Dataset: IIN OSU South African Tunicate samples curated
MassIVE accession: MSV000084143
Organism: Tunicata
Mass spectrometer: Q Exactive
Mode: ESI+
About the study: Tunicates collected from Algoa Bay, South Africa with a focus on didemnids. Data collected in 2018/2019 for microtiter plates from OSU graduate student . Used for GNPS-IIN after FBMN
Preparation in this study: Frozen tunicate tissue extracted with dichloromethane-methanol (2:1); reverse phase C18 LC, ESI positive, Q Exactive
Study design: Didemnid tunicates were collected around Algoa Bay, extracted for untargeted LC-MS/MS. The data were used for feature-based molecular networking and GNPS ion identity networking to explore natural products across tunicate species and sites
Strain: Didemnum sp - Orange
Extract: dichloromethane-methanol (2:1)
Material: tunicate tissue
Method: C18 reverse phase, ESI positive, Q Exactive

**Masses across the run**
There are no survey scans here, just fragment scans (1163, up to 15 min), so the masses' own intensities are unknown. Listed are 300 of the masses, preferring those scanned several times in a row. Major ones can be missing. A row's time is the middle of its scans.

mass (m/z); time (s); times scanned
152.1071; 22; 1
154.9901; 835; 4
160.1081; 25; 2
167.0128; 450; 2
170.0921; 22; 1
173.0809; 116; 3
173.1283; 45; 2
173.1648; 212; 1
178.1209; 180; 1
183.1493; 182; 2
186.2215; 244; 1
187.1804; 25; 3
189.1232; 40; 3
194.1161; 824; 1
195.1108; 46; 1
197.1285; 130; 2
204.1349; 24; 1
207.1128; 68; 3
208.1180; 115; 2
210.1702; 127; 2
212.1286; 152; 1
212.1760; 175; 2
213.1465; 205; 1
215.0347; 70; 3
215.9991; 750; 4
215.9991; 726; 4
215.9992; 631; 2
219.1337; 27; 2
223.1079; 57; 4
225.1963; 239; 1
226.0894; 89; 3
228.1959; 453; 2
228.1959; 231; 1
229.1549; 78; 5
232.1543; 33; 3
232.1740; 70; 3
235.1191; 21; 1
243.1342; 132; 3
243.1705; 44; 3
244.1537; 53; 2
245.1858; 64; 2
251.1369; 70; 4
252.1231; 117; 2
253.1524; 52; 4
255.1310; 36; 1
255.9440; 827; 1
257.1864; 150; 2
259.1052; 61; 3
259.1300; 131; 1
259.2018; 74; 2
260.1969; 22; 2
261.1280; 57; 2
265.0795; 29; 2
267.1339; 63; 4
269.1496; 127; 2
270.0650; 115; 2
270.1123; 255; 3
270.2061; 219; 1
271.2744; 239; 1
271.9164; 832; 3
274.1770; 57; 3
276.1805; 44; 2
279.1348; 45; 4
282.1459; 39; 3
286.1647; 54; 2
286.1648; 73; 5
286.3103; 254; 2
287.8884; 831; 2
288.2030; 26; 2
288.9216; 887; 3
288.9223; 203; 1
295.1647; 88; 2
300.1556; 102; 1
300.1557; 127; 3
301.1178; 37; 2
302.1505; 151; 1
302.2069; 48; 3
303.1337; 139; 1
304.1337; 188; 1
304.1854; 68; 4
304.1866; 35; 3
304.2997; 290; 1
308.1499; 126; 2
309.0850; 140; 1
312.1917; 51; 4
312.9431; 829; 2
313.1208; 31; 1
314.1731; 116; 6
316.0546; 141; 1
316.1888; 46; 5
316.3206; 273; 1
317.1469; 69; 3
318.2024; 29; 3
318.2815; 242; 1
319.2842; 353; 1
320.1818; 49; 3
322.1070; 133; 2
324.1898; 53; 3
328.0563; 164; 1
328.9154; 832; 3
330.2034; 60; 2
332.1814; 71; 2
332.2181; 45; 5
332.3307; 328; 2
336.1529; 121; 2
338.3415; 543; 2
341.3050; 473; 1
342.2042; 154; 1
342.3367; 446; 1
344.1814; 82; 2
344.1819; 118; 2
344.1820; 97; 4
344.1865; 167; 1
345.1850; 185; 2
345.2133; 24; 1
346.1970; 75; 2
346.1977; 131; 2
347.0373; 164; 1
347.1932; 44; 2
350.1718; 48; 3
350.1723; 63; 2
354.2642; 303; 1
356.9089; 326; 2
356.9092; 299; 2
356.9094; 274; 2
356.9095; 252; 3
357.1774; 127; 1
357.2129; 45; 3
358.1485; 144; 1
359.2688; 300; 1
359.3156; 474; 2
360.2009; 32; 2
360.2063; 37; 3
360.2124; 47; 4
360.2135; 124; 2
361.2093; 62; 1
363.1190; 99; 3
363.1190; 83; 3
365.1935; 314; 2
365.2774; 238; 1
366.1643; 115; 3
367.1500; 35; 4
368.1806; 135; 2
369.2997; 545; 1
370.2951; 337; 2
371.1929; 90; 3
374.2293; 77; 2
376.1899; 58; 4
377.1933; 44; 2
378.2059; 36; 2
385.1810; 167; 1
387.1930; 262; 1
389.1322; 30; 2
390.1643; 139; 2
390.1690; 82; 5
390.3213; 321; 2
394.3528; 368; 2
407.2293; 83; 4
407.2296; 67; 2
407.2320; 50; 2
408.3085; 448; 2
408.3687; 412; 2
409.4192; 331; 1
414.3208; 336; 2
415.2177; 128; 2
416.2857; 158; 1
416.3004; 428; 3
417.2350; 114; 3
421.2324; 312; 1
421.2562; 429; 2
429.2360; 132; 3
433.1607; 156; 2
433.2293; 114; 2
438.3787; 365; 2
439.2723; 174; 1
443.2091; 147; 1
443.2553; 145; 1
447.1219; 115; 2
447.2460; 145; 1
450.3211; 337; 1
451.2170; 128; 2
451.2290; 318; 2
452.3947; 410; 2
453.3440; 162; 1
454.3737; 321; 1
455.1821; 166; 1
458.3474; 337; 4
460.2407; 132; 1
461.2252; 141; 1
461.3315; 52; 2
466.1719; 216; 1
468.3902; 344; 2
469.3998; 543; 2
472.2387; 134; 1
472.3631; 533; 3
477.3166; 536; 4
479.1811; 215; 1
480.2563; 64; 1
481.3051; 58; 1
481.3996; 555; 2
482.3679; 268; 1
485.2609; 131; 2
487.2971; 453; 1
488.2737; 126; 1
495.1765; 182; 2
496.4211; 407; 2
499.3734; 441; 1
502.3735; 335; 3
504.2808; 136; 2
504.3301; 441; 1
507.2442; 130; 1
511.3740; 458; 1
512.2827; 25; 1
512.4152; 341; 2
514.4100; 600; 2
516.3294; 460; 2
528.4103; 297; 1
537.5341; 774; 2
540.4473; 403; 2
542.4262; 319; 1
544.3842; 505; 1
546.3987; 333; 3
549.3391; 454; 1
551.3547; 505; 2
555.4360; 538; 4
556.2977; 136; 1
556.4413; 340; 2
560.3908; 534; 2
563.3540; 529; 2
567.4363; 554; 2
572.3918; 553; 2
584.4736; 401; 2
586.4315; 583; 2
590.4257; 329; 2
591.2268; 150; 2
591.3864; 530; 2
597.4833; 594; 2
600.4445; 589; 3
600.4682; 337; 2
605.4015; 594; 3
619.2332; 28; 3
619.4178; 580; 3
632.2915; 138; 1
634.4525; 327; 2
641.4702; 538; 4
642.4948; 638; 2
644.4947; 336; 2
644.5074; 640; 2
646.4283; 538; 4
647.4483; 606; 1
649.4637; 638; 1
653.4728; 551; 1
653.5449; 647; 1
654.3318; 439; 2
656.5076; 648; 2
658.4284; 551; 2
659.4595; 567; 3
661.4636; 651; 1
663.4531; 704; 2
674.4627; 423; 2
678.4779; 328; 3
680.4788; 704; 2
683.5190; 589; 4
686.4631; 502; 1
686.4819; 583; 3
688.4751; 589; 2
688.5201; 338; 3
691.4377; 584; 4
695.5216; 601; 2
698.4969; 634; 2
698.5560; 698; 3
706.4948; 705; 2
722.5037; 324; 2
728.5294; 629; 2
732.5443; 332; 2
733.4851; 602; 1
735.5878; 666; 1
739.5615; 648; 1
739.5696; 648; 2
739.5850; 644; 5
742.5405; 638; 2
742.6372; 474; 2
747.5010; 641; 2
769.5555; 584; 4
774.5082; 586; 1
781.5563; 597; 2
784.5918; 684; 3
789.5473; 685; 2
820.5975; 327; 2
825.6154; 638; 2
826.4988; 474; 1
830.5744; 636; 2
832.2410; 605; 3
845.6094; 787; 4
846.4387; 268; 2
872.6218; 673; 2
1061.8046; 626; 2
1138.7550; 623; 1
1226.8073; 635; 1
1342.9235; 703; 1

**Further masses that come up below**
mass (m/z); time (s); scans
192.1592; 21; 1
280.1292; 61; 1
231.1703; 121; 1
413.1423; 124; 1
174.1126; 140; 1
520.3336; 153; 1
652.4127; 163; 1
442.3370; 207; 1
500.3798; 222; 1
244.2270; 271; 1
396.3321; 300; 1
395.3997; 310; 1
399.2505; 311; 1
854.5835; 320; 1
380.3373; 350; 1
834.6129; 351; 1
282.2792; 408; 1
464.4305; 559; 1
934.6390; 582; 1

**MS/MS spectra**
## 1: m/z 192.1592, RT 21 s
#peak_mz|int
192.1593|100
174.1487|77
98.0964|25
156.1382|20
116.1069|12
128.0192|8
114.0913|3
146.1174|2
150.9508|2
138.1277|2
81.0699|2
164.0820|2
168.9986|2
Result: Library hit: Triisopropanolamine; C9H21NO3; [M+H]+; CC(O)CN(CC(C)O)CC(C)O.
Annotated peaks:
- m/z 192.1593 C9H22NO3+ (precursor)
- m/z 174.1487 C9H20NO2+ (loss of H2O)
- m/z 156.1382 C9H18NO+ (loss of 2 H2O)
- m/z 138.1277 C9H16N+ (loss of 3 H2O)
- m/z 116.1069 C6H14NO+ (loss of C3H8O2)
- m/z 114.0913 C6H12NO+
- m/z 98.0964 C6H12N+
- m/z 81.0699 C6H9+

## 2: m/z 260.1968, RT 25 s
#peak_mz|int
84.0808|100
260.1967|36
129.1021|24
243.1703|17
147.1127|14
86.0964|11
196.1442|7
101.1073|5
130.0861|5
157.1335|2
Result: [M+H]+ of H-Lys-Leu-OH (C12H25N3O3); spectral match. CC(C)CC(NC(=O)C(N)CCCCN)C(=O)O The isomer Lysyl-Isoleucine (CCC(C)C(NC(=O)C(N)CCCCN)C(=O)O) fits about as well.
Annotated peaks:
- m/z 260.1967 C12H26N3O3+ (precursor)
- m/z 243.1703 C12H23N2O3+ (loss of NH3)
- m/z 147.1127 C6H15N2O2+
- m/z 130.0861 C6H12NO2+
- m/z 129.1021 C6H13N2O+
- m/z 101.1073 C5H13N2+
- m/z 86.0964 C5H12N+
- m/z 84.0808 C5H10N+

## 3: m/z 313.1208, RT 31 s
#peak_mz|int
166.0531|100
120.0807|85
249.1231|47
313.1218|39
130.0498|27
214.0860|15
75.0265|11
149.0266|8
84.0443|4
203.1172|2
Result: Tentatively CS(=O)CCC(NC(=O)C(N)Cc1ccccc1)C(=O)O or a related isomer (C14H20N2O4S, [M+H]+). Estimated probability 0.68.
Annotated peaks:
- m/z 313.1218 C14H21N2O4S+ (precursor)
- m/z 249.1231 C13H17N2O3+ (loss of CH4OS)
- m/z 214.0860 C13H12NO2+
- m/z 166.0531 C5H12NO3S+
- m/z 149.0266 C5H9O3S+
- m/z 130.0498 C5H8NO3+
- m/z 120.0807 C8H10N+
- m/z 75.0265 C3H7S+

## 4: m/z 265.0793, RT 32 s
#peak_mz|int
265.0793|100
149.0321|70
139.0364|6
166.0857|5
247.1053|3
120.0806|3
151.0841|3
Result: Likely Thymidine, Cc1cn(C2CC(O)C(CO)O2)c(=O)[nH]c1=O (C10H14N2O5, [M+Na]+). Estimated probability 0.75.
Annotated peaks:
- m/z 265.0793 C10H14N2NaO5+ (precursor)
- m/z 166.0857 C9H12NO2+ (loss of CH2NNaO3)
- m/z 149.0321 C5H6N2NaO2+
- m/z 139.0364 C5H8NaO3+
Structure candidates for C10H14N2O5 [M+Na]+, most likely first:
- Thymidine, Cc1cn(C2CC(O)C(CO)O2)c(=O)[nH]c1=O, p=0.75
- something else, p=0.25

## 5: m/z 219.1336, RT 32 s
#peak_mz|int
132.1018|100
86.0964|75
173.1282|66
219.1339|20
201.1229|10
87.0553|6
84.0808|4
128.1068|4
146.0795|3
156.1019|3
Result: [M+H]+ of Serylleucine (C9H18N2O4); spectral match. CC(C)CC(NC(=O)C(N)CO)C(=O)O Isomers are not excluded.
Annotated peaks:
- m/z 219.1339 C9H19N2O4+ (precursor)
- m/z 201.1229 C9H17N2O3+ (loss of H2O)
- m/z 173.1282 C8H17N2O2+ (loss of CH2O2)
- m/z 132.1018 C6H14NO2+ (loss of C3H5NO2)
- m/z 87.0553 C3H7N2O+
- m/z 86.0964 C5H12N+

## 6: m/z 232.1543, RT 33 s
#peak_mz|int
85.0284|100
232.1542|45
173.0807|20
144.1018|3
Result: Fragments are those of a acylcarnitine. Mass fits CAR 4:0, C11H21NO4, as [M+H]+.
Annotated peaks:
- m/z 232.1542 C11H22NO4+ (precursor)
- m/z 173.0807 C8H13O4+ (loss of C3H9N)
- m/z 85.0284 C4H5O2+

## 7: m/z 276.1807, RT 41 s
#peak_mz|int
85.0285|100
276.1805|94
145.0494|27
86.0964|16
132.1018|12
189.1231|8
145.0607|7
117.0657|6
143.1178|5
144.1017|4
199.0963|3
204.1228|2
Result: acylcarnitine; CAR 6:0;O; C13H25NO5; [M+H]+.
Annotated peaks:
- m/z 276.1805 C13H26NO5+ (precursor)
- m/z 145.0494 C6H9O4+
- m/z 144.1017 C7H14NO2+
- m/z 132.1018 C6H14NO2+
- m/z 86.0964 C5H12N+
- m/z 85.0285 C4H5O2+

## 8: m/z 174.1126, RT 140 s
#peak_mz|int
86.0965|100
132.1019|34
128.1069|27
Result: Tentatively N-acetyl-l-leucine, CC(=O)NC(CC(C)C)C(=O)O or a related isomer (C8H15NO3, [M+H]+). Estimated probability 0.63.
Annotated peaks:
- m/z 132.1019 C6H14NO2+ (loss of C2H2O)
- m/z 128.1069 C7H14NO+ (loss of CH2O2)
- m/z 86.0965 C5H12N+ (loss of C3H4O3)

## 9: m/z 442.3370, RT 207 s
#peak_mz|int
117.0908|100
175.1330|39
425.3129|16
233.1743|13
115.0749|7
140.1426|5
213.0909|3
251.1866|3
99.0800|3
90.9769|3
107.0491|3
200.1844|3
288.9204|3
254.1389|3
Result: Likely PPG (7), CC(O)COC(C)COC(C)COC(C)COC(C)COC(C)COC(C)CO (C21H44O8, [M+NH4]+). Estimated probability 0.75.
Annotated peaks:
- m/z 425.3129 C21H45O8+ (loss of NH3)
- m/z 233.1743 C12H25O4+
- m/z 175.1330 C9H19O3+
- m/z 117.0908 C6H13O2+
- m/z 115.0749 C6H11O2+
Structure candidates for C21H44O8 [M+NH4]+, most likely first:
- PPG (7), CC(O)COC(C)COC(C)COC(C)COC(C)COC(C)COC(C)CO, p=0.75
- CC(O)COCC(C)OCC(C)OCC(C)OCC(C)OCC(C)OCC(C)O, p=0.04
- something else, p=0.21

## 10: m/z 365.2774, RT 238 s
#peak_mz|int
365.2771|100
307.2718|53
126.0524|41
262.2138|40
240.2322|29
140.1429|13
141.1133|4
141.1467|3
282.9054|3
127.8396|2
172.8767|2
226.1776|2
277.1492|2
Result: Lauramidopropyl betaine, CCCCCCCCCCCC(=O)NCCC[N+](C)(C)CC(=O)[O-] or a close isomer (C19H38N2O3, [M+Na]+). Estimated probability 0.93.
Annotated peaks:
- m/z 365.2771 C19H38N2NaO3+ (precursor)
- m/z 307.2718 C17H36N2NaO+ (loss of C2H2O2)
- m/z 262.2138 C15H29NNaO+
- m/z 240.2322 C15H30NO+
- m/z 140.1429 C9H18N+
- m/z 126.0524 C4H9NNaO2+

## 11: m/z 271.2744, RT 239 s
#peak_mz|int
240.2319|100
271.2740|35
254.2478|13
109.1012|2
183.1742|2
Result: Tentatively N-[3-(methylamino)propyl]dodecanamide, CCCCCCCCCCCC(=O)NCCCNC or a related isomer (C16H34N2O, [M+H]+). Estimated probability 0.67.
Annotated peaks:
- m/z 271.2740 C16H35N2O+ (precursor)
- m/z 254.2478 C16H32NO+ (loss of NH3)
- m/z 240.2319 C15H30NO+ (loss of CH5N)

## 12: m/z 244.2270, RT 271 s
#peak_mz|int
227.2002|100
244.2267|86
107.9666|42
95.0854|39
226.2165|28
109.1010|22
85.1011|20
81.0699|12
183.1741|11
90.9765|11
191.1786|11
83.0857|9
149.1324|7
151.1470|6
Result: Tentatively N-lauroylethanolamine, CCCCCCCCCCCC(=O)NCCO or a related isomer (C14H29NO2, [M+H]+). Estimated probability 0.70.
Annotated peaks:
- m/z 244.2267 C14H30NO2+ (precursor)
- m/z 227.2002 C14H27O2+ (loss of NH3)
- m/z 226.2165 C14H28NO+ (loss of H2O)
- m/z 191.1786 C14H23+ (loss of 2 H2O + NH3)
- m/z 183.1741 C12H23O+ (loss of C2H7NO)
- m/z 151.1470 C11H19+
- m/z 149.1324 C11H17+
- m/z 109.1010 C8H13+
- m/z 95.0854 C7H11+
- m/z 85.1011 C6H13+
- m/z 83.0857 C6H11+
- m/z 81.0699 C6H9+

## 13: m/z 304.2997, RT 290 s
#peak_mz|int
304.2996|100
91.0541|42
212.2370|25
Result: Benzododecinium, CCCCCCCCCCCC[N+](C)(C)Cc1ccccc1 or a close isomer (C21H38N, [M]+). Estimated probability 0.97. Likely class: Benzene and substituted derivatives.
Annotated peaks:
- m/z 304.2996 C21H38N+ (precursor)
- m/z 212.2370 C14H30N+ (loss of C7H8)
- m/z 91.0541 C7H7+

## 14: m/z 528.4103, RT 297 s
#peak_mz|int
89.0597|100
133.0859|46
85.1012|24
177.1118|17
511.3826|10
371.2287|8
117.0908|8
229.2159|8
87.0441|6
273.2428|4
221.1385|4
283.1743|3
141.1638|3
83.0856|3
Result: Tentatively CCCCCCCCCCOCCOCCOCCOCCOCCOCCOCCOCCO or a related isomer (C26H54O9, [M+NH4]+). Estimated probability 0.70.
Annotated peaks:
- m/z 511.3826 C26H55O9+ (loss of NH3)
- m/z 371.2287 C16H35O9+
- m/z 229.2159 C14H29O2+
- m/z 177.1118 C8H17O4+
- m/z 133.0859 C6H13O3+
- m/z 117.0908 C6H13O2+
- m/z 89.0597 C4H9O2+
- m/z 87.0441 C4H7O2+
- m/z 85.1012 C6H13+

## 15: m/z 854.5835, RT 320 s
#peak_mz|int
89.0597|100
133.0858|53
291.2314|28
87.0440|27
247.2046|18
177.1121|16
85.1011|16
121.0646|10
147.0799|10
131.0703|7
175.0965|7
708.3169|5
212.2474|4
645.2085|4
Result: Tentatively CCCCCCCCCc1ccc(OCCOCCOCCOCCOCCOCCOCCOCCOCCOCCOCCOCCOCCOCCO)cc1 or a related isomer (C43H80O15, [M+NH4]+). Estimated probability 0.52.
Annotated peaks:
- m/z 291.2314 C19H31O2+
- m/z 247.2046 C17H27O+
- m/z 177.1121 C8H17O4+
- m/z 175.0965 C8H15O4+
- m/z 147.0799 C10H11O+
- m/z 133.0858 C6H13O3+
- m/z 131.0703 C6H11O3+
- m/z 121.0646 C8H9O+
- m/z 89.0597 C4H9O2+
- m/z 87.0440 C4H7O2+
- m/z 85.1011 C6H13+
Structure candidates for C43H80O15 [M+NH4]+, most likely first:
- CCCCCCCCCc1ccc(OCCOCCOCCOCCOCCOCCOCCOCCOCCOCCOCCOCCOCCOCCO)cc1, p=0.33
- CCC(C)CCC(CC)c1ccc(OCCOCCOCCOCCOCCOCCOCCOCCOCCOCCOCCOCCOCCOCCO)cc1, p=0.06
- CCCCCCC(C)(C)c1ccc(OCCOCCOCCOCCOCCOCCOCCOCCOCCOCCOCCOCCOCCOCCO)cc1, p=0.04
- something else, p=0.57

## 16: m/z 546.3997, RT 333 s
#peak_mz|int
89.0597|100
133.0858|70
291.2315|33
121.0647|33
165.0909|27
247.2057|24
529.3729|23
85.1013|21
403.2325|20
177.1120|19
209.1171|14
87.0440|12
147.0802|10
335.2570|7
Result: Tentatively CCCCCCCCCc1ccc(OCCOCCOCCOCCOCCOCCOCCO)cc1 or a related isomer (C29H52O8, [M+NH4]+). Estimated probability 0.52.
Annotated peaks:
- m/z 529.3729 C29H53O8+ (loss of NH3)
- m/z 403.2325 C20H35O8+
- m/z 291.2315 C19H31O2+
- m/z 247.2057 C17H27O+
- m/z 209.1171 C12H17O3+
- m/z 165.0909 C10H13O2+
- m/z 147.0802 C10H11O+
- m/z 121.0647 C8H9O+
- m/z 87.0440 C4H7O2+
- m/z 85.1013 C6H13+
Structure candidates for C29H52O8 [M+NH4]+, most likely first:
- CCCCCCCCCc1ccc(OCCOCCOCCOCCOCCOCCOCCO)cc1, p=0.22
- CCCCCCC(C)(C)c1ccc(OCCOCCOCCOCCOCCOCCOCCO)cc1, p=0.18
- something else, p=0.60

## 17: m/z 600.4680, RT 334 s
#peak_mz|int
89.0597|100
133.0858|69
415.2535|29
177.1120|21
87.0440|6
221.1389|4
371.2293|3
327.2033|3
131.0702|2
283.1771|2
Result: Likely Polidocanol, CCCCCCCCCCCCOCCOCCOCCOCCOCCOCCOCCOCCOCCO or a close isomer (C30H62O10, [M+NH4]+). Estimated probability 0.86.
Annotated peaks:
- m/z 415.2535 C18H39O10+
- m/z 221.1389 C10H21O5+
- m/z 177.1120 C8H17O4+
- m/z 133.0858 C6H13O3+
- m/z 89.0597 C4H9O2+
- m/z 87.0440 C4H7O2+

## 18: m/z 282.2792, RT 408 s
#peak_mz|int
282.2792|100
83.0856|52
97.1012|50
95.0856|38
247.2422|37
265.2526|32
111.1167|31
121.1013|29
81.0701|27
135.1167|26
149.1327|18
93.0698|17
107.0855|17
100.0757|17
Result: Tentatively the lipid FA 18:1 amide (C18H35NO, [M+H]+). Estimated probability 0.52.
Annotated peaks:
- m/z 282.2792 C18H36NO+ (precursor)
- m/z 265.2526 C18H33O+ (loss of NH3)
- m/z 247.2422 C18H31+ (loss of H2O + NH3)
- m/z 149.1327 C11H17+
- m/z 135.1167 C10H15+
- m/z 121.1013 C9H13+
- m/z 111.1167 C8H15+
- m/z 107.0855 C8H11+
- m/z 100.0757 C5H10NO+
- m/z 97.1012 C7H13+
- m/z 95.0856 C7H11+
- m/z 93.0698 C7H9+
- m/z 83.0856 C6H11+
- m/z 81.0701 C6H9+

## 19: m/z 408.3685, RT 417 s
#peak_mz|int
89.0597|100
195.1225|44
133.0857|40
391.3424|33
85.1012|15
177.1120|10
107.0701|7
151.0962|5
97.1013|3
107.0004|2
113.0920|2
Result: Tentatively 2-[2-[2-(2-tetradecoxyethoxy)ethoxy]ethoxy]ethanol, CCCCCCCCCCCCCCOCCOCCOCCOCCO or a related isomer (C22H46O5, [M+NH4]+). Estimated probability 0.68.
Annotated peaks:
- m/z 391.3424 C22H47O5+ (loss of NH3)
- m/z 195.1225 C8H19O5+
- m/z 151.0962 C6H15O4+
- m/z 107.0701 C4H11O3+
- m/z 85.1012 C6H13+

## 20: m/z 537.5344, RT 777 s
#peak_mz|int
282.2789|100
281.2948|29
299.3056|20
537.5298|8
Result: Likely N-[2-(hexadecanoylamino)ethyl]hexadecanamide, CCCCCCCCCCCCCCCC(=O)NCCNC(=O)CCCCCCCCCCCCCCC or a close isomer (C34H68N2O2, [M+H]+). Estimated probability 0.73.
Annotated peaks:
- m/z 537.5298 C34H69N2O2+ (precursor)
- m/z 299.3056 C18H39N2O+
- m/z 282.2789 C18H36NO+
- m/z 281.2948 C18H37N2+

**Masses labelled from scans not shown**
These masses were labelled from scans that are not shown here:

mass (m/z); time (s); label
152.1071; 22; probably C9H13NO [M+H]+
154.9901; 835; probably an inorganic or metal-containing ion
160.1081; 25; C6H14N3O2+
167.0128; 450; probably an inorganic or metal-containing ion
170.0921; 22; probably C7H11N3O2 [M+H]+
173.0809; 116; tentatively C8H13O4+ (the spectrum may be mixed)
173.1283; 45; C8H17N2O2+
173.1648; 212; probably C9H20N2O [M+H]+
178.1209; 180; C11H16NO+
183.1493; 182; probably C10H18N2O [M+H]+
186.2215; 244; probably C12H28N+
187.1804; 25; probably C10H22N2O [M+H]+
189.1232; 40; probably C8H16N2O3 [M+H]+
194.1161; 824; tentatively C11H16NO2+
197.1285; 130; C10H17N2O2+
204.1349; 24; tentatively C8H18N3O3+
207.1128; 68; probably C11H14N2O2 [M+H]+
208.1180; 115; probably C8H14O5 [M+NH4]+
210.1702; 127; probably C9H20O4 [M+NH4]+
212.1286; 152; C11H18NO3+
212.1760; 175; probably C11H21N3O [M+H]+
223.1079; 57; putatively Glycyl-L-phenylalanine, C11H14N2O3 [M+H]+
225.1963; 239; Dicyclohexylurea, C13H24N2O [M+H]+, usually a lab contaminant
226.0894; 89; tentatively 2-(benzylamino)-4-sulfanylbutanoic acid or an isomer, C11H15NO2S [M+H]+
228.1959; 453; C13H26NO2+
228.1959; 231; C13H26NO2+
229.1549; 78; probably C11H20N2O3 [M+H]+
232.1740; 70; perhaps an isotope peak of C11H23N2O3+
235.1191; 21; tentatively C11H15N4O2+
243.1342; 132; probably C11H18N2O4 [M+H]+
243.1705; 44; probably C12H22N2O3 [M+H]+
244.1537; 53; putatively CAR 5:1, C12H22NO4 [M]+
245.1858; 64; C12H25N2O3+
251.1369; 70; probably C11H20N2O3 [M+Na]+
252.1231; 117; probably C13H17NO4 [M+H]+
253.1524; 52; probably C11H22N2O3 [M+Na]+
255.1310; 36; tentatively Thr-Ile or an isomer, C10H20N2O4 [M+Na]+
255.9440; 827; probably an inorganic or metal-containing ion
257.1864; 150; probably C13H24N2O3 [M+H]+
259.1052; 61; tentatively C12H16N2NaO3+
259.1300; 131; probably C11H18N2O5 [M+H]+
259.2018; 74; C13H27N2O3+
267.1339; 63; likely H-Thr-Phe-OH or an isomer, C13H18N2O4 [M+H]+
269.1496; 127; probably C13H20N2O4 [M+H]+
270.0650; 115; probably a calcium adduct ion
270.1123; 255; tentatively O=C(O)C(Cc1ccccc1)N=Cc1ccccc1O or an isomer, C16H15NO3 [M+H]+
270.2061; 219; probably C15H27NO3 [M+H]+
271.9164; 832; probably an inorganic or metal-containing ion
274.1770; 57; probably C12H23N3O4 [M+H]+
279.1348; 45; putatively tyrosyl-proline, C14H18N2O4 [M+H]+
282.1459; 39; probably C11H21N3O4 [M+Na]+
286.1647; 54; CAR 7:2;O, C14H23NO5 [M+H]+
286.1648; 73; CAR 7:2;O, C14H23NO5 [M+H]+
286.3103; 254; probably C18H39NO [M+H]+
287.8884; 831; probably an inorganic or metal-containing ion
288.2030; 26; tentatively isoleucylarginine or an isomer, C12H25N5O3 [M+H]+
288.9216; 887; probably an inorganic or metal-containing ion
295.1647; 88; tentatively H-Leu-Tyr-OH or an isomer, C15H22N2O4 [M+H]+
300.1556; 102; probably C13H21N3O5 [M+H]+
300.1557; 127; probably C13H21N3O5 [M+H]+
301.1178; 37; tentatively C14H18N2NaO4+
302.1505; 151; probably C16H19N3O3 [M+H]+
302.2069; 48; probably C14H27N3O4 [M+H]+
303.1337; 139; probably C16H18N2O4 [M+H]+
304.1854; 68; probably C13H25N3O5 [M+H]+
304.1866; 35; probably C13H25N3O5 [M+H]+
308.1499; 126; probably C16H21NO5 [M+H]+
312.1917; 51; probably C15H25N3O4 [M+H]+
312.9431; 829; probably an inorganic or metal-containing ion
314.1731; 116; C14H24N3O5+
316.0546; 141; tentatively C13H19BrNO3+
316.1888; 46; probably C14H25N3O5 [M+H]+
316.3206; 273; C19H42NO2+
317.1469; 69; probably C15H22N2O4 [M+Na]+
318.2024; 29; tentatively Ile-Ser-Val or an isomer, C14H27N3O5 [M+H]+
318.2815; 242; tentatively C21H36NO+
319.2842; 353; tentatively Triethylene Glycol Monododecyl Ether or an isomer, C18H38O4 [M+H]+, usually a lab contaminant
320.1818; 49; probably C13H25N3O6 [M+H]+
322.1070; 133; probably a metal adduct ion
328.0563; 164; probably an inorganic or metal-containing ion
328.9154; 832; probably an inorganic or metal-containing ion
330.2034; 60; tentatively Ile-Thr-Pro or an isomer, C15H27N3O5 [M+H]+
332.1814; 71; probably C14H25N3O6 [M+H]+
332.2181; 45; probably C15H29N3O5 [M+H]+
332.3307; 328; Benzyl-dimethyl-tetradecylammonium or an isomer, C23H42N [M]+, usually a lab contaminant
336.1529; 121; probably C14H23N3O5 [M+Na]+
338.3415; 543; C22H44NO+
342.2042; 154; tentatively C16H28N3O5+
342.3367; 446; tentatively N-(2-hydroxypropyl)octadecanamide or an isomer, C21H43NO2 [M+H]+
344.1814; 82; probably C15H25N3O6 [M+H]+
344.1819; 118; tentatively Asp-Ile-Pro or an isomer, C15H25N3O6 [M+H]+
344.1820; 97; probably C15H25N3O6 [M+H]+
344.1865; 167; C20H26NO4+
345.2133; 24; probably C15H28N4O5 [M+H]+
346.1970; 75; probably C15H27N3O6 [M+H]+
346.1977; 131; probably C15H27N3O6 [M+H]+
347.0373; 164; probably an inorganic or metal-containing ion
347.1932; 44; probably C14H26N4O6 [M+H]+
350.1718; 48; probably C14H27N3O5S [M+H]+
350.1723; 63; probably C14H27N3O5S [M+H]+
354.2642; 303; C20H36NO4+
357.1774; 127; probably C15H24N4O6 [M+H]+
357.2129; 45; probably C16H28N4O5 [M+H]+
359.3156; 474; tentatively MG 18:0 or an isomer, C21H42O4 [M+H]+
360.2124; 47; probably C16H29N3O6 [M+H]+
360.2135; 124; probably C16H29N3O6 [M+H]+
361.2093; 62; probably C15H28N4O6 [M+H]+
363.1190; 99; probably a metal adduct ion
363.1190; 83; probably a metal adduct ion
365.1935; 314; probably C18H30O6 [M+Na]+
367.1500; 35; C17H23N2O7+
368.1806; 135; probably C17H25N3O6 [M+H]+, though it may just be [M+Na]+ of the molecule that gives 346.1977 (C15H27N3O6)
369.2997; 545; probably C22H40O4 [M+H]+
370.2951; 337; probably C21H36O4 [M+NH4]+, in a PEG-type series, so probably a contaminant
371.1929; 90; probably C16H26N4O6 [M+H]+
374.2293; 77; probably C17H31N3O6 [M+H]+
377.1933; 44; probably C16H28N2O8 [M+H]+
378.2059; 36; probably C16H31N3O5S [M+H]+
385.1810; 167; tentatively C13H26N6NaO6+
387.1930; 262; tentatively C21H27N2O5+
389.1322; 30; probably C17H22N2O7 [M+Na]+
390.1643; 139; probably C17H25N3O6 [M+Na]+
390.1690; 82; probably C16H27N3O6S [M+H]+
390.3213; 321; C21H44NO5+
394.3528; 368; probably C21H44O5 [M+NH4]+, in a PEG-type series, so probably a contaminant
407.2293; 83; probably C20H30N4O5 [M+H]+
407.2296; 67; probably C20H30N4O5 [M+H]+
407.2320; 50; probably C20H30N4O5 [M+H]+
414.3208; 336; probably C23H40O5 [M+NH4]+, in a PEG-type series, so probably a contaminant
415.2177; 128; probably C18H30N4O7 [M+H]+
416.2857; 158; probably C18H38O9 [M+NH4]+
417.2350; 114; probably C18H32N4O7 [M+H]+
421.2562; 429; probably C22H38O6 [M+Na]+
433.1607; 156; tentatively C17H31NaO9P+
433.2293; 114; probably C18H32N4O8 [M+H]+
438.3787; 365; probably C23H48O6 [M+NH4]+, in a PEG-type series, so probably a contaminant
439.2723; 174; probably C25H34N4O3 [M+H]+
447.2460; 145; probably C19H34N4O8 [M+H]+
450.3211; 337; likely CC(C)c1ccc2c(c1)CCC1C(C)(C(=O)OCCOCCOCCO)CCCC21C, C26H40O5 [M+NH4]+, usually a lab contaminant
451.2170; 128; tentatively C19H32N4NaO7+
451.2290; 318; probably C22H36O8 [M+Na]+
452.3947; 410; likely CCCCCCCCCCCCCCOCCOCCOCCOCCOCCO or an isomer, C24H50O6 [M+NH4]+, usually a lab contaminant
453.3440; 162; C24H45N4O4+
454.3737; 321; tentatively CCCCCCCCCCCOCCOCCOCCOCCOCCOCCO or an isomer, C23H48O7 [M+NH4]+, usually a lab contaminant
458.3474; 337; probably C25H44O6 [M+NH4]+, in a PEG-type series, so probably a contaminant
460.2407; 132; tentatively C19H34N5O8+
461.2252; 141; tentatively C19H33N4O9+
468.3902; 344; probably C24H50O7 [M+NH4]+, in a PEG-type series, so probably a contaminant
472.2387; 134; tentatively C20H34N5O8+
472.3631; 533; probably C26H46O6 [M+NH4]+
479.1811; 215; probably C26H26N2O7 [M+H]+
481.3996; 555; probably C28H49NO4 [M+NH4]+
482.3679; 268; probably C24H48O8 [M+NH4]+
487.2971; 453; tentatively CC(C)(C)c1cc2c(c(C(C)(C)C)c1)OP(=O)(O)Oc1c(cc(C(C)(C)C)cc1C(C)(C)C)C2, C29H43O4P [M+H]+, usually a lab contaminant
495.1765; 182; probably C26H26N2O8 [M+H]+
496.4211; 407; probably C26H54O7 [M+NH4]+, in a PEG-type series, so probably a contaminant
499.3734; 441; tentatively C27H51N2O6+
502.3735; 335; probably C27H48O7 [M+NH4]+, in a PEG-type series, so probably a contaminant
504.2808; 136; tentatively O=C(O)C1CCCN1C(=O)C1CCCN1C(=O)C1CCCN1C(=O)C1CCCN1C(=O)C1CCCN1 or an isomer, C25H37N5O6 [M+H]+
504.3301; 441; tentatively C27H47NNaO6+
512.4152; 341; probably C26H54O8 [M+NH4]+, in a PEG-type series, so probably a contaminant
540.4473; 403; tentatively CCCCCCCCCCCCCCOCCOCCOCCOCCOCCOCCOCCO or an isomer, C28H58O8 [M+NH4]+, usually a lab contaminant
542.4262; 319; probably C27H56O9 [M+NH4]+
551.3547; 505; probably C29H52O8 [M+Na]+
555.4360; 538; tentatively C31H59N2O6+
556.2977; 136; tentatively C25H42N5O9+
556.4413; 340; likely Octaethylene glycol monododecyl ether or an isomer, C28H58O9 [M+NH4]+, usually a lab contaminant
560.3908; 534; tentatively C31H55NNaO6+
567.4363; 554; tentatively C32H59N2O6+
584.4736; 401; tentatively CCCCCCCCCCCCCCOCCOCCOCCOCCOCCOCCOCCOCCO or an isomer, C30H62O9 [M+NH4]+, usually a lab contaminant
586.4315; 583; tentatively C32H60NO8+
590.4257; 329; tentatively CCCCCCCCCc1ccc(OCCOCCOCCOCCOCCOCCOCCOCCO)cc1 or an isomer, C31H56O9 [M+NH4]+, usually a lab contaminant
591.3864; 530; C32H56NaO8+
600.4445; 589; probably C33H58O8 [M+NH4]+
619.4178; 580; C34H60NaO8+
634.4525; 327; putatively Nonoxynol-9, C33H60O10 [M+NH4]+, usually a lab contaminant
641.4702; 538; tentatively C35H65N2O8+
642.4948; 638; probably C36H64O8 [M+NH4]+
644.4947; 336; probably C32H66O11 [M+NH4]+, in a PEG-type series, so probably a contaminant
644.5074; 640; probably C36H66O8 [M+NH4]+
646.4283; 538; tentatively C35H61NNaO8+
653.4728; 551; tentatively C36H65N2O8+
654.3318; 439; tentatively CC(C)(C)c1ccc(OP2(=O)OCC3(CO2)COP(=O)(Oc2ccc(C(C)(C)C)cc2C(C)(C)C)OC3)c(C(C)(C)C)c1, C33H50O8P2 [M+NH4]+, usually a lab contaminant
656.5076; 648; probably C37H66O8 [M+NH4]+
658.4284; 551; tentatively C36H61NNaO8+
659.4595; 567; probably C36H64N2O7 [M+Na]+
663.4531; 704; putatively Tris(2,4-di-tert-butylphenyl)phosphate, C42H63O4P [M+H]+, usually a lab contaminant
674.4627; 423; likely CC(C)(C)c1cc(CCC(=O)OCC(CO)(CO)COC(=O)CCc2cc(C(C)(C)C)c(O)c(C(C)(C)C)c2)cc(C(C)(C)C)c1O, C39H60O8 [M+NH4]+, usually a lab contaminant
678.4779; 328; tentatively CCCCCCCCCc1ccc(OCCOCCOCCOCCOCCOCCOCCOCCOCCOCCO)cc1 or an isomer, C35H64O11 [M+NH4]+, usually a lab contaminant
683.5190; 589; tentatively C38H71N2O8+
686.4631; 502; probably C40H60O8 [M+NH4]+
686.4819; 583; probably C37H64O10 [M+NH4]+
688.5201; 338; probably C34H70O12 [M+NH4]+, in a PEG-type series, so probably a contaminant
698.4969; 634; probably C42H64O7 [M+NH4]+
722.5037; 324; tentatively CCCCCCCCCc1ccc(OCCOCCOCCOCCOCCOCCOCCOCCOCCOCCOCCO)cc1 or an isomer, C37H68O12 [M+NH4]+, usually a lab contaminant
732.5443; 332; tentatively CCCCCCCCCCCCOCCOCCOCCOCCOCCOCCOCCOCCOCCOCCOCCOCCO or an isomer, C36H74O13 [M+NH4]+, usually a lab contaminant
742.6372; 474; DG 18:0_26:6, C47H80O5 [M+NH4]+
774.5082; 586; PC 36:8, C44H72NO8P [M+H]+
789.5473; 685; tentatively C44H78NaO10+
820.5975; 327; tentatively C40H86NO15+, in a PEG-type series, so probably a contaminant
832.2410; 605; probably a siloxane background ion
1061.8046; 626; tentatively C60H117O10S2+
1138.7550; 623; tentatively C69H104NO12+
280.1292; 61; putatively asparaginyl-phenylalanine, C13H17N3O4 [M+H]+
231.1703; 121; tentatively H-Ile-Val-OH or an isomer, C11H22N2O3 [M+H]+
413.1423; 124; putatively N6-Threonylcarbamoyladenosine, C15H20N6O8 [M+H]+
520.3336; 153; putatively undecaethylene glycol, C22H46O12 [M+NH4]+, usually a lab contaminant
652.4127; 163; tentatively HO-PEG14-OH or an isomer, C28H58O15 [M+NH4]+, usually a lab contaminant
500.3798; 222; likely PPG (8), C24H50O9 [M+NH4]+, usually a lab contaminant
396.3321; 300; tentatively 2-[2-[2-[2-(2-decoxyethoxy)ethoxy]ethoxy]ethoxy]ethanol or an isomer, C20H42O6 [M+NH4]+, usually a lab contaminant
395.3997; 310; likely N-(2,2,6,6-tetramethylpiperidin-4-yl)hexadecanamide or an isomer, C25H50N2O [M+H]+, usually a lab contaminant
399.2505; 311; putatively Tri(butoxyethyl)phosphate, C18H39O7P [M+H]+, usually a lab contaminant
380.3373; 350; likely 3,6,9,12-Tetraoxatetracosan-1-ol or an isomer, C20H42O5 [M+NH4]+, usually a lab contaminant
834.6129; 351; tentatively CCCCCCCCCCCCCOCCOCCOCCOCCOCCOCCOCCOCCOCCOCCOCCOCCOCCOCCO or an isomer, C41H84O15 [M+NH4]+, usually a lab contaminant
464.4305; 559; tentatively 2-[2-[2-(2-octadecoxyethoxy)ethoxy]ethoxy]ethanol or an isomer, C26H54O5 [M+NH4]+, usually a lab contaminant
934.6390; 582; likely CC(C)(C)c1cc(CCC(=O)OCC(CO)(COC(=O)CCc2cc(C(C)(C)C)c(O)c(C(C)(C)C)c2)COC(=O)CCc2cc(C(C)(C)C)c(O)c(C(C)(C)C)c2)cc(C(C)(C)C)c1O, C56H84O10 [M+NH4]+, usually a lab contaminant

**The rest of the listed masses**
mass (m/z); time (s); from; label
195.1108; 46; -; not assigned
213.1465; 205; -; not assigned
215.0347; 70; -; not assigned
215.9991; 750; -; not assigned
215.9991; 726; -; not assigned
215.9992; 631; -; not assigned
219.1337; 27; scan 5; putatively Serylleucine or an isomer, C9H18N2O4 [M+H]+
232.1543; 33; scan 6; CAR 4:0, C11H21NO4 [M+H]+
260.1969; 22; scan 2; putatively H-Lys-Leu-OH or an isomer, C12H25N3O3 [M+H]+
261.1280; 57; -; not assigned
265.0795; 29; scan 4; likely Thymidine, C10H14N2O5 [M+Na]+
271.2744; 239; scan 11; tentatively N-[3-(methylamino)propyl]dodecanamide or an isomer, C16H34N2O [M+H]+, usually a lab contaminant
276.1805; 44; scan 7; CAR 6:0;O, C13H25NO5 [M+H]+
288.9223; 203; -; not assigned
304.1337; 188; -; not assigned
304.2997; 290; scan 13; Benzododecinium or an isomer, C21H38N [M]+, usually a lab contaminant
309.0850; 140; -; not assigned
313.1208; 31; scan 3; tentatively CS(=O)CCC(NC(=O)C(N)Cc1ccccc1)C(=O)O or an isomer, C14H20N2O4S [M+H]+
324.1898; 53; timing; probably [M+Na]+ of the molecule that gives 302.2069 (C14H27N3O4)
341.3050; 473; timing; probably [M+H-H2O]+ of the molecule that gives 359.3156 (tentatively MG 18:0 or an isomer)
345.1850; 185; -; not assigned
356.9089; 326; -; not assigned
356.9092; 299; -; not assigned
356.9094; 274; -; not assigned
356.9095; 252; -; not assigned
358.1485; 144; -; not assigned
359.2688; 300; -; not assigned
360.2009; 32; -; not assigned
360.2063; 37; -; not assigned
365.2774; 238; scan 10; Lauramidopropyl betaine or an isomer, C19H38N2O3 [M+Na]+, usually a lab contaminant
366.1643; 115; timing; probably [M+Na]+ of the molecule that gives 344.1819 (tentatively Asp-Ile-Pro or an isomer)
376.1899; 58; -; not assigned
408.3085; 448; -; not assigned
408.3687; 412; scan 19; tentatively 2-[2-[2-(2-tetradecoxyethoxy)ethoxy]ethoxy]ethanol or an isomer, C22H46O5 [M+NH4]+, usually a lab contaminant
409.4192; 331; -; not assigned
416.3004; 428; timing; probably [M+NH4]+ of the molecule that gives 421.2562 (C22H38O6)
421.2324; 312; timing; probably [M+Na]+ of the molecule that gives 399.2505 (putatively Tri(butoxyethyl)phosphate), usually a lab contaminant
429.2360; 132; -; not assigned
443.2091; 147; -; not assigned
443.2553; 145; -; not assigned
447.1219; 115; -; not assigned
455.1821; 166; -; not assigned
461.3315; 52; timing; probably [2M+H]+ of the molecule that gives 253.1524 (C11H22N2O3)
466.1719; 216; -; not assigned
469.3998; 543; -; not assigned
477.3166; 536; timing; probably [M+Na]+ of the molecule that gives 472.3631 (C26H46O6)
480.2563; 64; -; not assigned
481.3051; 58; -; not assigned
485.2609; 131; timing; probably [2M+H]+ of the molecule that gives 243.1342 (C11H18N2O4)
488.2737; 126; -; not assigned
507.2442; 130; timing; probably [2M+Na]+ of the molecule that gives 243.1342 (C11H18N2O4)
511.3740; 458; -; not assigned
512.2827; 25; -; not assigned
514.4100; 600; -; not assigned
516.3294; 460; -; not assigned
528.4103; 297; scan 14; tentatively CCCCCCCCCCOCCOCCOCCOCCOCCOCCOCCOCCO or an isomer, C26H54O9 [M+NH4]+, usually a lab contaminant
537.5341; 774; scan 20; likely N-[2-(hexadecanoylamino)ethyl]hexadecanamide or an isomer, C34H68N2O2 [M+H]+, usually a lab contaminant
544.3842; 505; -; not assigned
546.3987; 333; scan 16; tentatively CCCCCCCCCc1ccc(OCCOCCOCCOCCOCCOCCOCCO)cc1 or an isomer, C29H52O8 [M+NH4]+, usually a lab contaminant
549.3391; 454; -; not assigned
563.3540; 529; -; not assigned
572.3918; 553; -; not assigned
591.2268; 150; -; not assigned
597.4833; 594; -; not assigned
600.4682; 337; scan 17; likely Polidocanol or an isomer, C30H62O10 [M+NH4]+, usually a lab contaminant
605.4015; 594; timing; probably [M+Na]+ of the molecule that gives 600.4445 (C33H58O8)
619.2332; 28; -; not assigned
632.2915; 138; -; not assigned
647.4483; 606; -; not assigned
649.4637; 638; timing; probably [M+Na]+ of the molecule that gives 644.5074 (C36H66O8)
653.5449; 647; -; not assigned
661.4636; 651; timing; probably [M+Na]+ of the molecule that gives 656.5076 (C37H66O8)
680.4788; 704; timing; probably [M+NH4]+ of the molecule that gives 663.4531 (putatively Tris(2,4-di-tert-butylphenyl)phosphate), usually a lab contaminant
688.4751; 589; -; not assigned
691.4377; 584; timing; probably [M+Na]+ of the molecule that gives 686.4819 (C37H64O10)
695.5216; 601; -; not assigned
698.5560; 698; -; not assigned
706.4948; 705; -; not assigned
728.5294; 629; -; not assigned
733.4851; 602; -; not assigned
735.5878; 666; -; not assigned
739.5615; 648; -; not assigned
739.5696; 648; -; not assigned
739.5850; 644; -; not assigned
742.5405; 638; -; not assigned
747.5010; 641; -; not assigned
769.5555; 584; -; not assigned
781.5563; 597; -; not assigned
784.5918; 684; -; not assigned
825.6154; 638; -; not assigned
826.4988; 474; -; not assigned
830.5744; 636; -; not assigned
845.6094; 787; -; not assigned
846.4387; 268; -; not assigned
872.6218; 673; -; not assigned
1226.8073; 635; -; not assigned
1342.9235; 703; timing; probably [2M+NH4]+ of the molecule that gives 663.4531 (putatively Tris(2,4-di-tert-butylphenyl)phosphate), usually a lab contaminant
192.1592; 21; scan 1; putatively Triisopropanolamine, C9H21NO3 [M+H]+, usually a lab contaminant
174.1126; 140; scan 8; tentatively N-acetyl-l-leucine or an isomer, C8H15NO3 [M+H]+
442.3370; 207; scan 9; likely PPG (7), C21H44O8 [M+NH4]+, usually a lab contaminant
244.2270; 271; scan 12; tentatively N-lauroylethanolamine or an isomer, C14H29NO2 [M+H]+
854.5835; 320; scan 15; tentatively CCCCCCCCCc1ccc(OCCOCCOCCOCCOCCOCCOCCOCCOCCOCCOCCOCCOCCOCCO)cc1 or an isomer, C43H80O15 [M+NH4]+, usually a lab contaminant
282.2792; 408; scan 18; tentatively FA 18:1 amide, C18H35NO [M+H]+, usually a lab contaminant

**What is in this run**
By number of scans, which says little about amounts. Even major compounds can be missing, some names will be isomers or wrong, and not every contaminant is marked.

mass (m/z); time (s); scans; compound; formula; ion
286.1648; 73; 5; CAR 7:2;O; C14H23NO5; [M+H]+
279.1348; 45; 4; putatively tyrosyl-proline; C14H18N2O4; [M+H]+
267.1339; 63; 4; likely H-Thr-Phe-OH or an isomer; C13H18N2O4; [M+H]+
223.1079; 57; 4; putatively Glycyl-L-phenylalanine; C11H14N2O3; [M+H]+
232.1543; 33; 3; CAR 4:0; C11H21NO4; [M+H]+
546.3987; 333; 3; tentatively CCCCCCCCCc1ccc(OCCOCCOCCOCCOCCOCCOCCO)cc1 or an isomer, usually a lab contaminant; C29H52O8; [M+NH4]+
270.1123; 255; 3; tentatively O=C(O)C(Cc1ccccc1)N=Cc1ccccc1O or an isomer; C16H15NO3; [M+H]+
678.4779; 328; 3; tentatively CCCCCCCCCc1ccc(OCCOCCOCCOCCOCCOCCOCCOCCOCCOCCO)cc1 or an isomer, usually a lab contaminant; C35H64O11; [M+NH4]+
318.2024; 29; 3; tentatively Ile-Ser-Val or an isomer; C14H27N3O5; [M+H]+
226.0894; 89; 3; tentatively 2-(benzylamino)-4-sulfanylbutanoic acid or an isomer; C11H15NO2S; [M+H]+
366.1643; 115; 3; tentatively Asp-Ile-Pro or an isomer; C15H25N3O6; probably [M+Na]+
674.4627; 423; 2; likely CC(C)(C)c1cc(CCC(=O)OCC(CO)(CO)COC(=O)CCc2cc(C(C)(C)C)c(O)c(C(C)(C)C)c2)cc(C(C)(C)C)c1O, usually a lab contaminant; C39H60O8; [M+NH4]+
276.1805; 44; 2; CAR 6:0;O; C13H25NO5; [M+H]+
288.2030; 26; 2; tentatively isoleucylarginine or an isomer; C12H25N5O3; [M+H]+
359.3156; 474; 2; tentatively MG 18:0 or an isomer; C21H42O4; [M+H]+
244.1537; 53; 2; putatively CAR 5:1; C12H22NO4; [M]+
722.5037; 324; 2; tentatively CCCCCCCCCc1ccc(OCCOCCOCCOCCOCCOCCOCCOCCOCCOCCOCCO)cc1 or an isomer, usually a lab contaminant; C37H68O12; [M+NH4]+
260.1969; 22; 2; putatively H-Lys-Leu-OH or an isomer; C12H25N3O3; [M+H]+
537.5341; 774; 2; likely N-[2-(hexadecanoylamino)ethyl]hexadecanamide or an isomer, usually a lab contaminant; C34H68N2O2; [M+H]+
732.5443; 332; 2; tentatively CCCCCCCCCCCCOCCOCCOCCOCCOCCOCCOCCOCCOCCOCCOCCOCCO or an isomer, usually a lab contaminant; C36H74O13; [M+NH4]+
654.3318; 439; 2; tentatively CC(C)(C)c1ccc(OP2(=O)OCC3(CO2)COP(=O)(Oc2ccc(C(C)(C)C)cc2C(C)(C)C)OC3)c(C(C)(C)C)c1, usually a lab contaminant; C33H50O8P2; [M+NH4]+
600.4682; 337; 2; likely Polidocanol or an isomer, usually a lab contaminant; C30H62O10; [M+NH4]+
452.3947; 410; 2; likely CCCCCCCCCCCCCCOCCOCCOCCOCCOCCO or an isomer, usually a lab contaminant; C24H50O6; [M+NH4]+
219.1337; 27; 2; putatively Serylleucine or an isomer; C9H18N2O4; [M+H]+
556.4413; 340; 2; likely Octaethylene glycol monododecyl ether or an isomer, usually a lab contaminant; C28H58O9; [M+NH4]+
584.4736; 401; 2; tentatively CCCCCCCCCCCCCCOCCOCCOCCOCCOCCOCCOCCOCCO or an isomer, usually a lab contaminant; C30H62O9; [M+NH4]+
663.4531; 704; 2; putatively Tris(2,4-di-tert-butylphenyl)phosphate, usually a lab contaminant; C42H63O4P; [M+H]+
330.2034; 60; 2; tentatively Ile-Thr-Pro or an isomer; C15H27N3O5; [M+H]+
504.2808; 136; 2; tentatively O=C(O)C1CCCN1C(=O)C1CCCN1C(=O)C1CCCN1C(=O)C1CCCN1C(=O)C1CCCN1 or an isomer; C25H37N5O6; [M+H]+
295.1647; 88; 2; tentatively H-Leu-Tyr-OH or an isomer; C15H22N2O4; [M+H]+
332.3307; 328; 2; Benzyl-dimethyl-tetradecylammonium or an isomer, usually a lab contaminant; C23H42N; [M]+
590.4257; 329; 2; tentatively CCCCCCCCCc1ccc(OCCOCCOCCOCCOCCOCCOCCOCCO)cc1 or an isomer, usually a lab contaminant; C31H56O9; [M+NH4]+
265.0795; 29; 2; likely Thymidine; C10H14N2O5; [M+Na]+
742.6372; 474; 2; DG 18:0_26:6; C47H80O5; [M+NH4]+
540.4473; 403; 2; tentatively CCCCCCCCCCCCCCOCCOCCOCCOCCOCCOCCOCCO or an isomer, usually a lab contaminant; C28H58O8; [M+NH4]+
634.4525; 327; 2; putatively Nonoxynol-9, usually a lab contaminant; C33H60O10; [M+NH4]+
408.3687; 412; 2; tentatively 2-[2-[2-(2-tetradecoxyethoxy)ethoxy]ethoxy]ethanol or an isomer, usually a lab contaminant; C22H46O5; [M+NH4]+
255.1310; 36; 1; tentatively Thr-Ile or an isomer; C10H20N2O4; [M+Na]+
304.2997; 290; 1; Benzododecinium or an isomer, usually a lab contaminant; C21H38N; [M]+
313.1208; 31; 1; tentatively CS(=O)CCC(NC(=O)C(N)Cc1ccccc1)C(=O)O or an isomer; C14H20N2O4S; [M+H]+
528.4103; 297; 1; tentatively CCCCCCCCCCOCCOCCOCCOCCOCCOCCOCCOCCO or an isomer, usually a lab contaminant; C26H54O9; [M+NH4]+
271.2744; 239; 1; tentatively N-[3-(methylamino)propyl]dodecanamide or an isomer, usually a lab contaminant; C16H34N2O; [M+H]+
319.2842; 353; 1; tentatively Triethylene Glycol Monododecyl Ether or an isomer, usually a lab contaminant; C18H38O4; [M+H]+
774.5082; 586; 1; PC 36:8; C44H72NO8P; [M+H]+
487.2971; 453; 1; tentatively CC(C)(C)c1cc2c(c(C(C)(C)C)c1)OP(=O)(O)Oc1c(cc(C(C)(C)C)cc1C(C)(C)C)C2, usually a lab contaminant; C29H43O4P; [M+H]+
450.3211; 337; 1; likely CC(C)c1ccc2c(c1)CCC1C(C)(C(=O)OCCOCCOCCO)CCCC21C, usually a lab contaminant; C26H40O5; [M+NH4]+
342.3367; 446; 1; tentatively N-(2-hydroxypropyl)octadecanamide or an isomer; C21H43NO2; [M+H]+
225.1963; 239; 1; Dicyclohexylurea, usually a lab contaminant; C13H24N2O; [M+H]+
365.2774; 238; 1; Lauramidopropyl betaine or an isomer, usually a lab contaminant; C19H38N2O3; [M+Na]+
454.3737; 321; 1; tentatively CCCCCCCCCCCOCCOCCOCCOCCOCCOCCO or an isomer, usually a lab contaminant; C23H48O7; [M+NH4]+
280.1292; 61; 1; putatively asparaginyl-phenylalanine; C13H17N3O4; [M+H]+
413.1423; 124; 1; putatively N6-Threonylcarbamoyladenosine; C15H20N6O8; [M+H]+
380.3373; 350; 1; likely 3,6,9,12-Tetraoxatetracosan-1-ol or an isomer, usually a lab contaminant; C20H42O5; [M+NH4]+
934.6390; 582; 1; likely CC(C)(C)c1cc(CCC(=O)OCC(CO)(COC(=O)CCc2cc(C(C)(C)C)c(O)c(C(C)(C)C)c2)COC(=O)CCc2cc(C(C)(C)C)c(O)c(C(C)(C)C)c2)cc(C(C)(C)C)c1O, usually a lab contaminant; C56H84O10; [M+NH4]+
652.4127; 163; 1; tentatively HO-PEG14-OH or an isomer, usually a lab contaminant; C28H58O15; [M+NH4]+
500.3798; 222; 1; likely PPG (8), usually a lab contaminant; C24H50O9; [M+NH4]+
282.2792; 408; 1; tentatively FA 18:1 amide, usually a lab contaminant; C18H35NO; [M+H]+
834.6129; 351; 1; tentatively CCCCCCCCCCCCCOCCOCCOCCOCCOCCOCCOCCOCCOCCOCCOCCOCCOCCOCCO or an isomer, usually a lab contaminant; C41H84O15; [M+NH4]+
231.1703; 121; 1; tentatively H-Ile-Val-OH or an isomer; C11H22N2O3; [M+H]+
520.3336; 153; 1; putatively undecaethylene glycol, usually a lab contaminant; C22H46O12; [M+NH4]+
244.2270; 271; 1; tentatively N-lauroylethanolamine or an isomer; C14H29NO2; [M+H]+
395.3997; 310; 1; likely N-(2,2,6,6-tetramethylpiperidin-4-yl)hexadecanamide or an isomer, usually a lab contaminant; C25H50N2O; [M+H]+
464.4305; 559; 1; tentatively 2-[2-[2-(2-octadecoxyethoxy)ethoxy]ethoxy]ethanol or an isomer, usually a lab contaminant; C26H54O5; [M+NH4]+
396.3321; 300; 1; tentatively 2-[2-[2-[2-(2-decoxyethoxy)ethoxy]ethoxy]ethoxy]ethanol or an isomer, usually a lab contaminant; C20H42O6; [M+NH4]+
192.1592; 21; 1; putatively Triisopropanolamine, usually a lab contaminant; C9H21NO3; [M+H]+
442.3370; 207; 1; likely PPG (7), usually a lab contaminant; C21H44O8; [M+NH4]+
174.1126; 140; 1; tentatively N-acetyl-l-leucine or an isomer; C8H15NO3; [M+H]+
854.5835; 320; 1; tentatively CCCCCCCCCc1ccc(OCCOCCOCCOCCOCCOCCOCCOCCOCCOCCOCCOCCOCCOCCO)cc1 or an isomer, usually a lab contaminant; C43H80O15; [M+NH4]+
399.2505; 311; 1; putatively Tri(butoxyethyl)phosphate, usually a lab contaminant; C18H39O7P; [M+H]+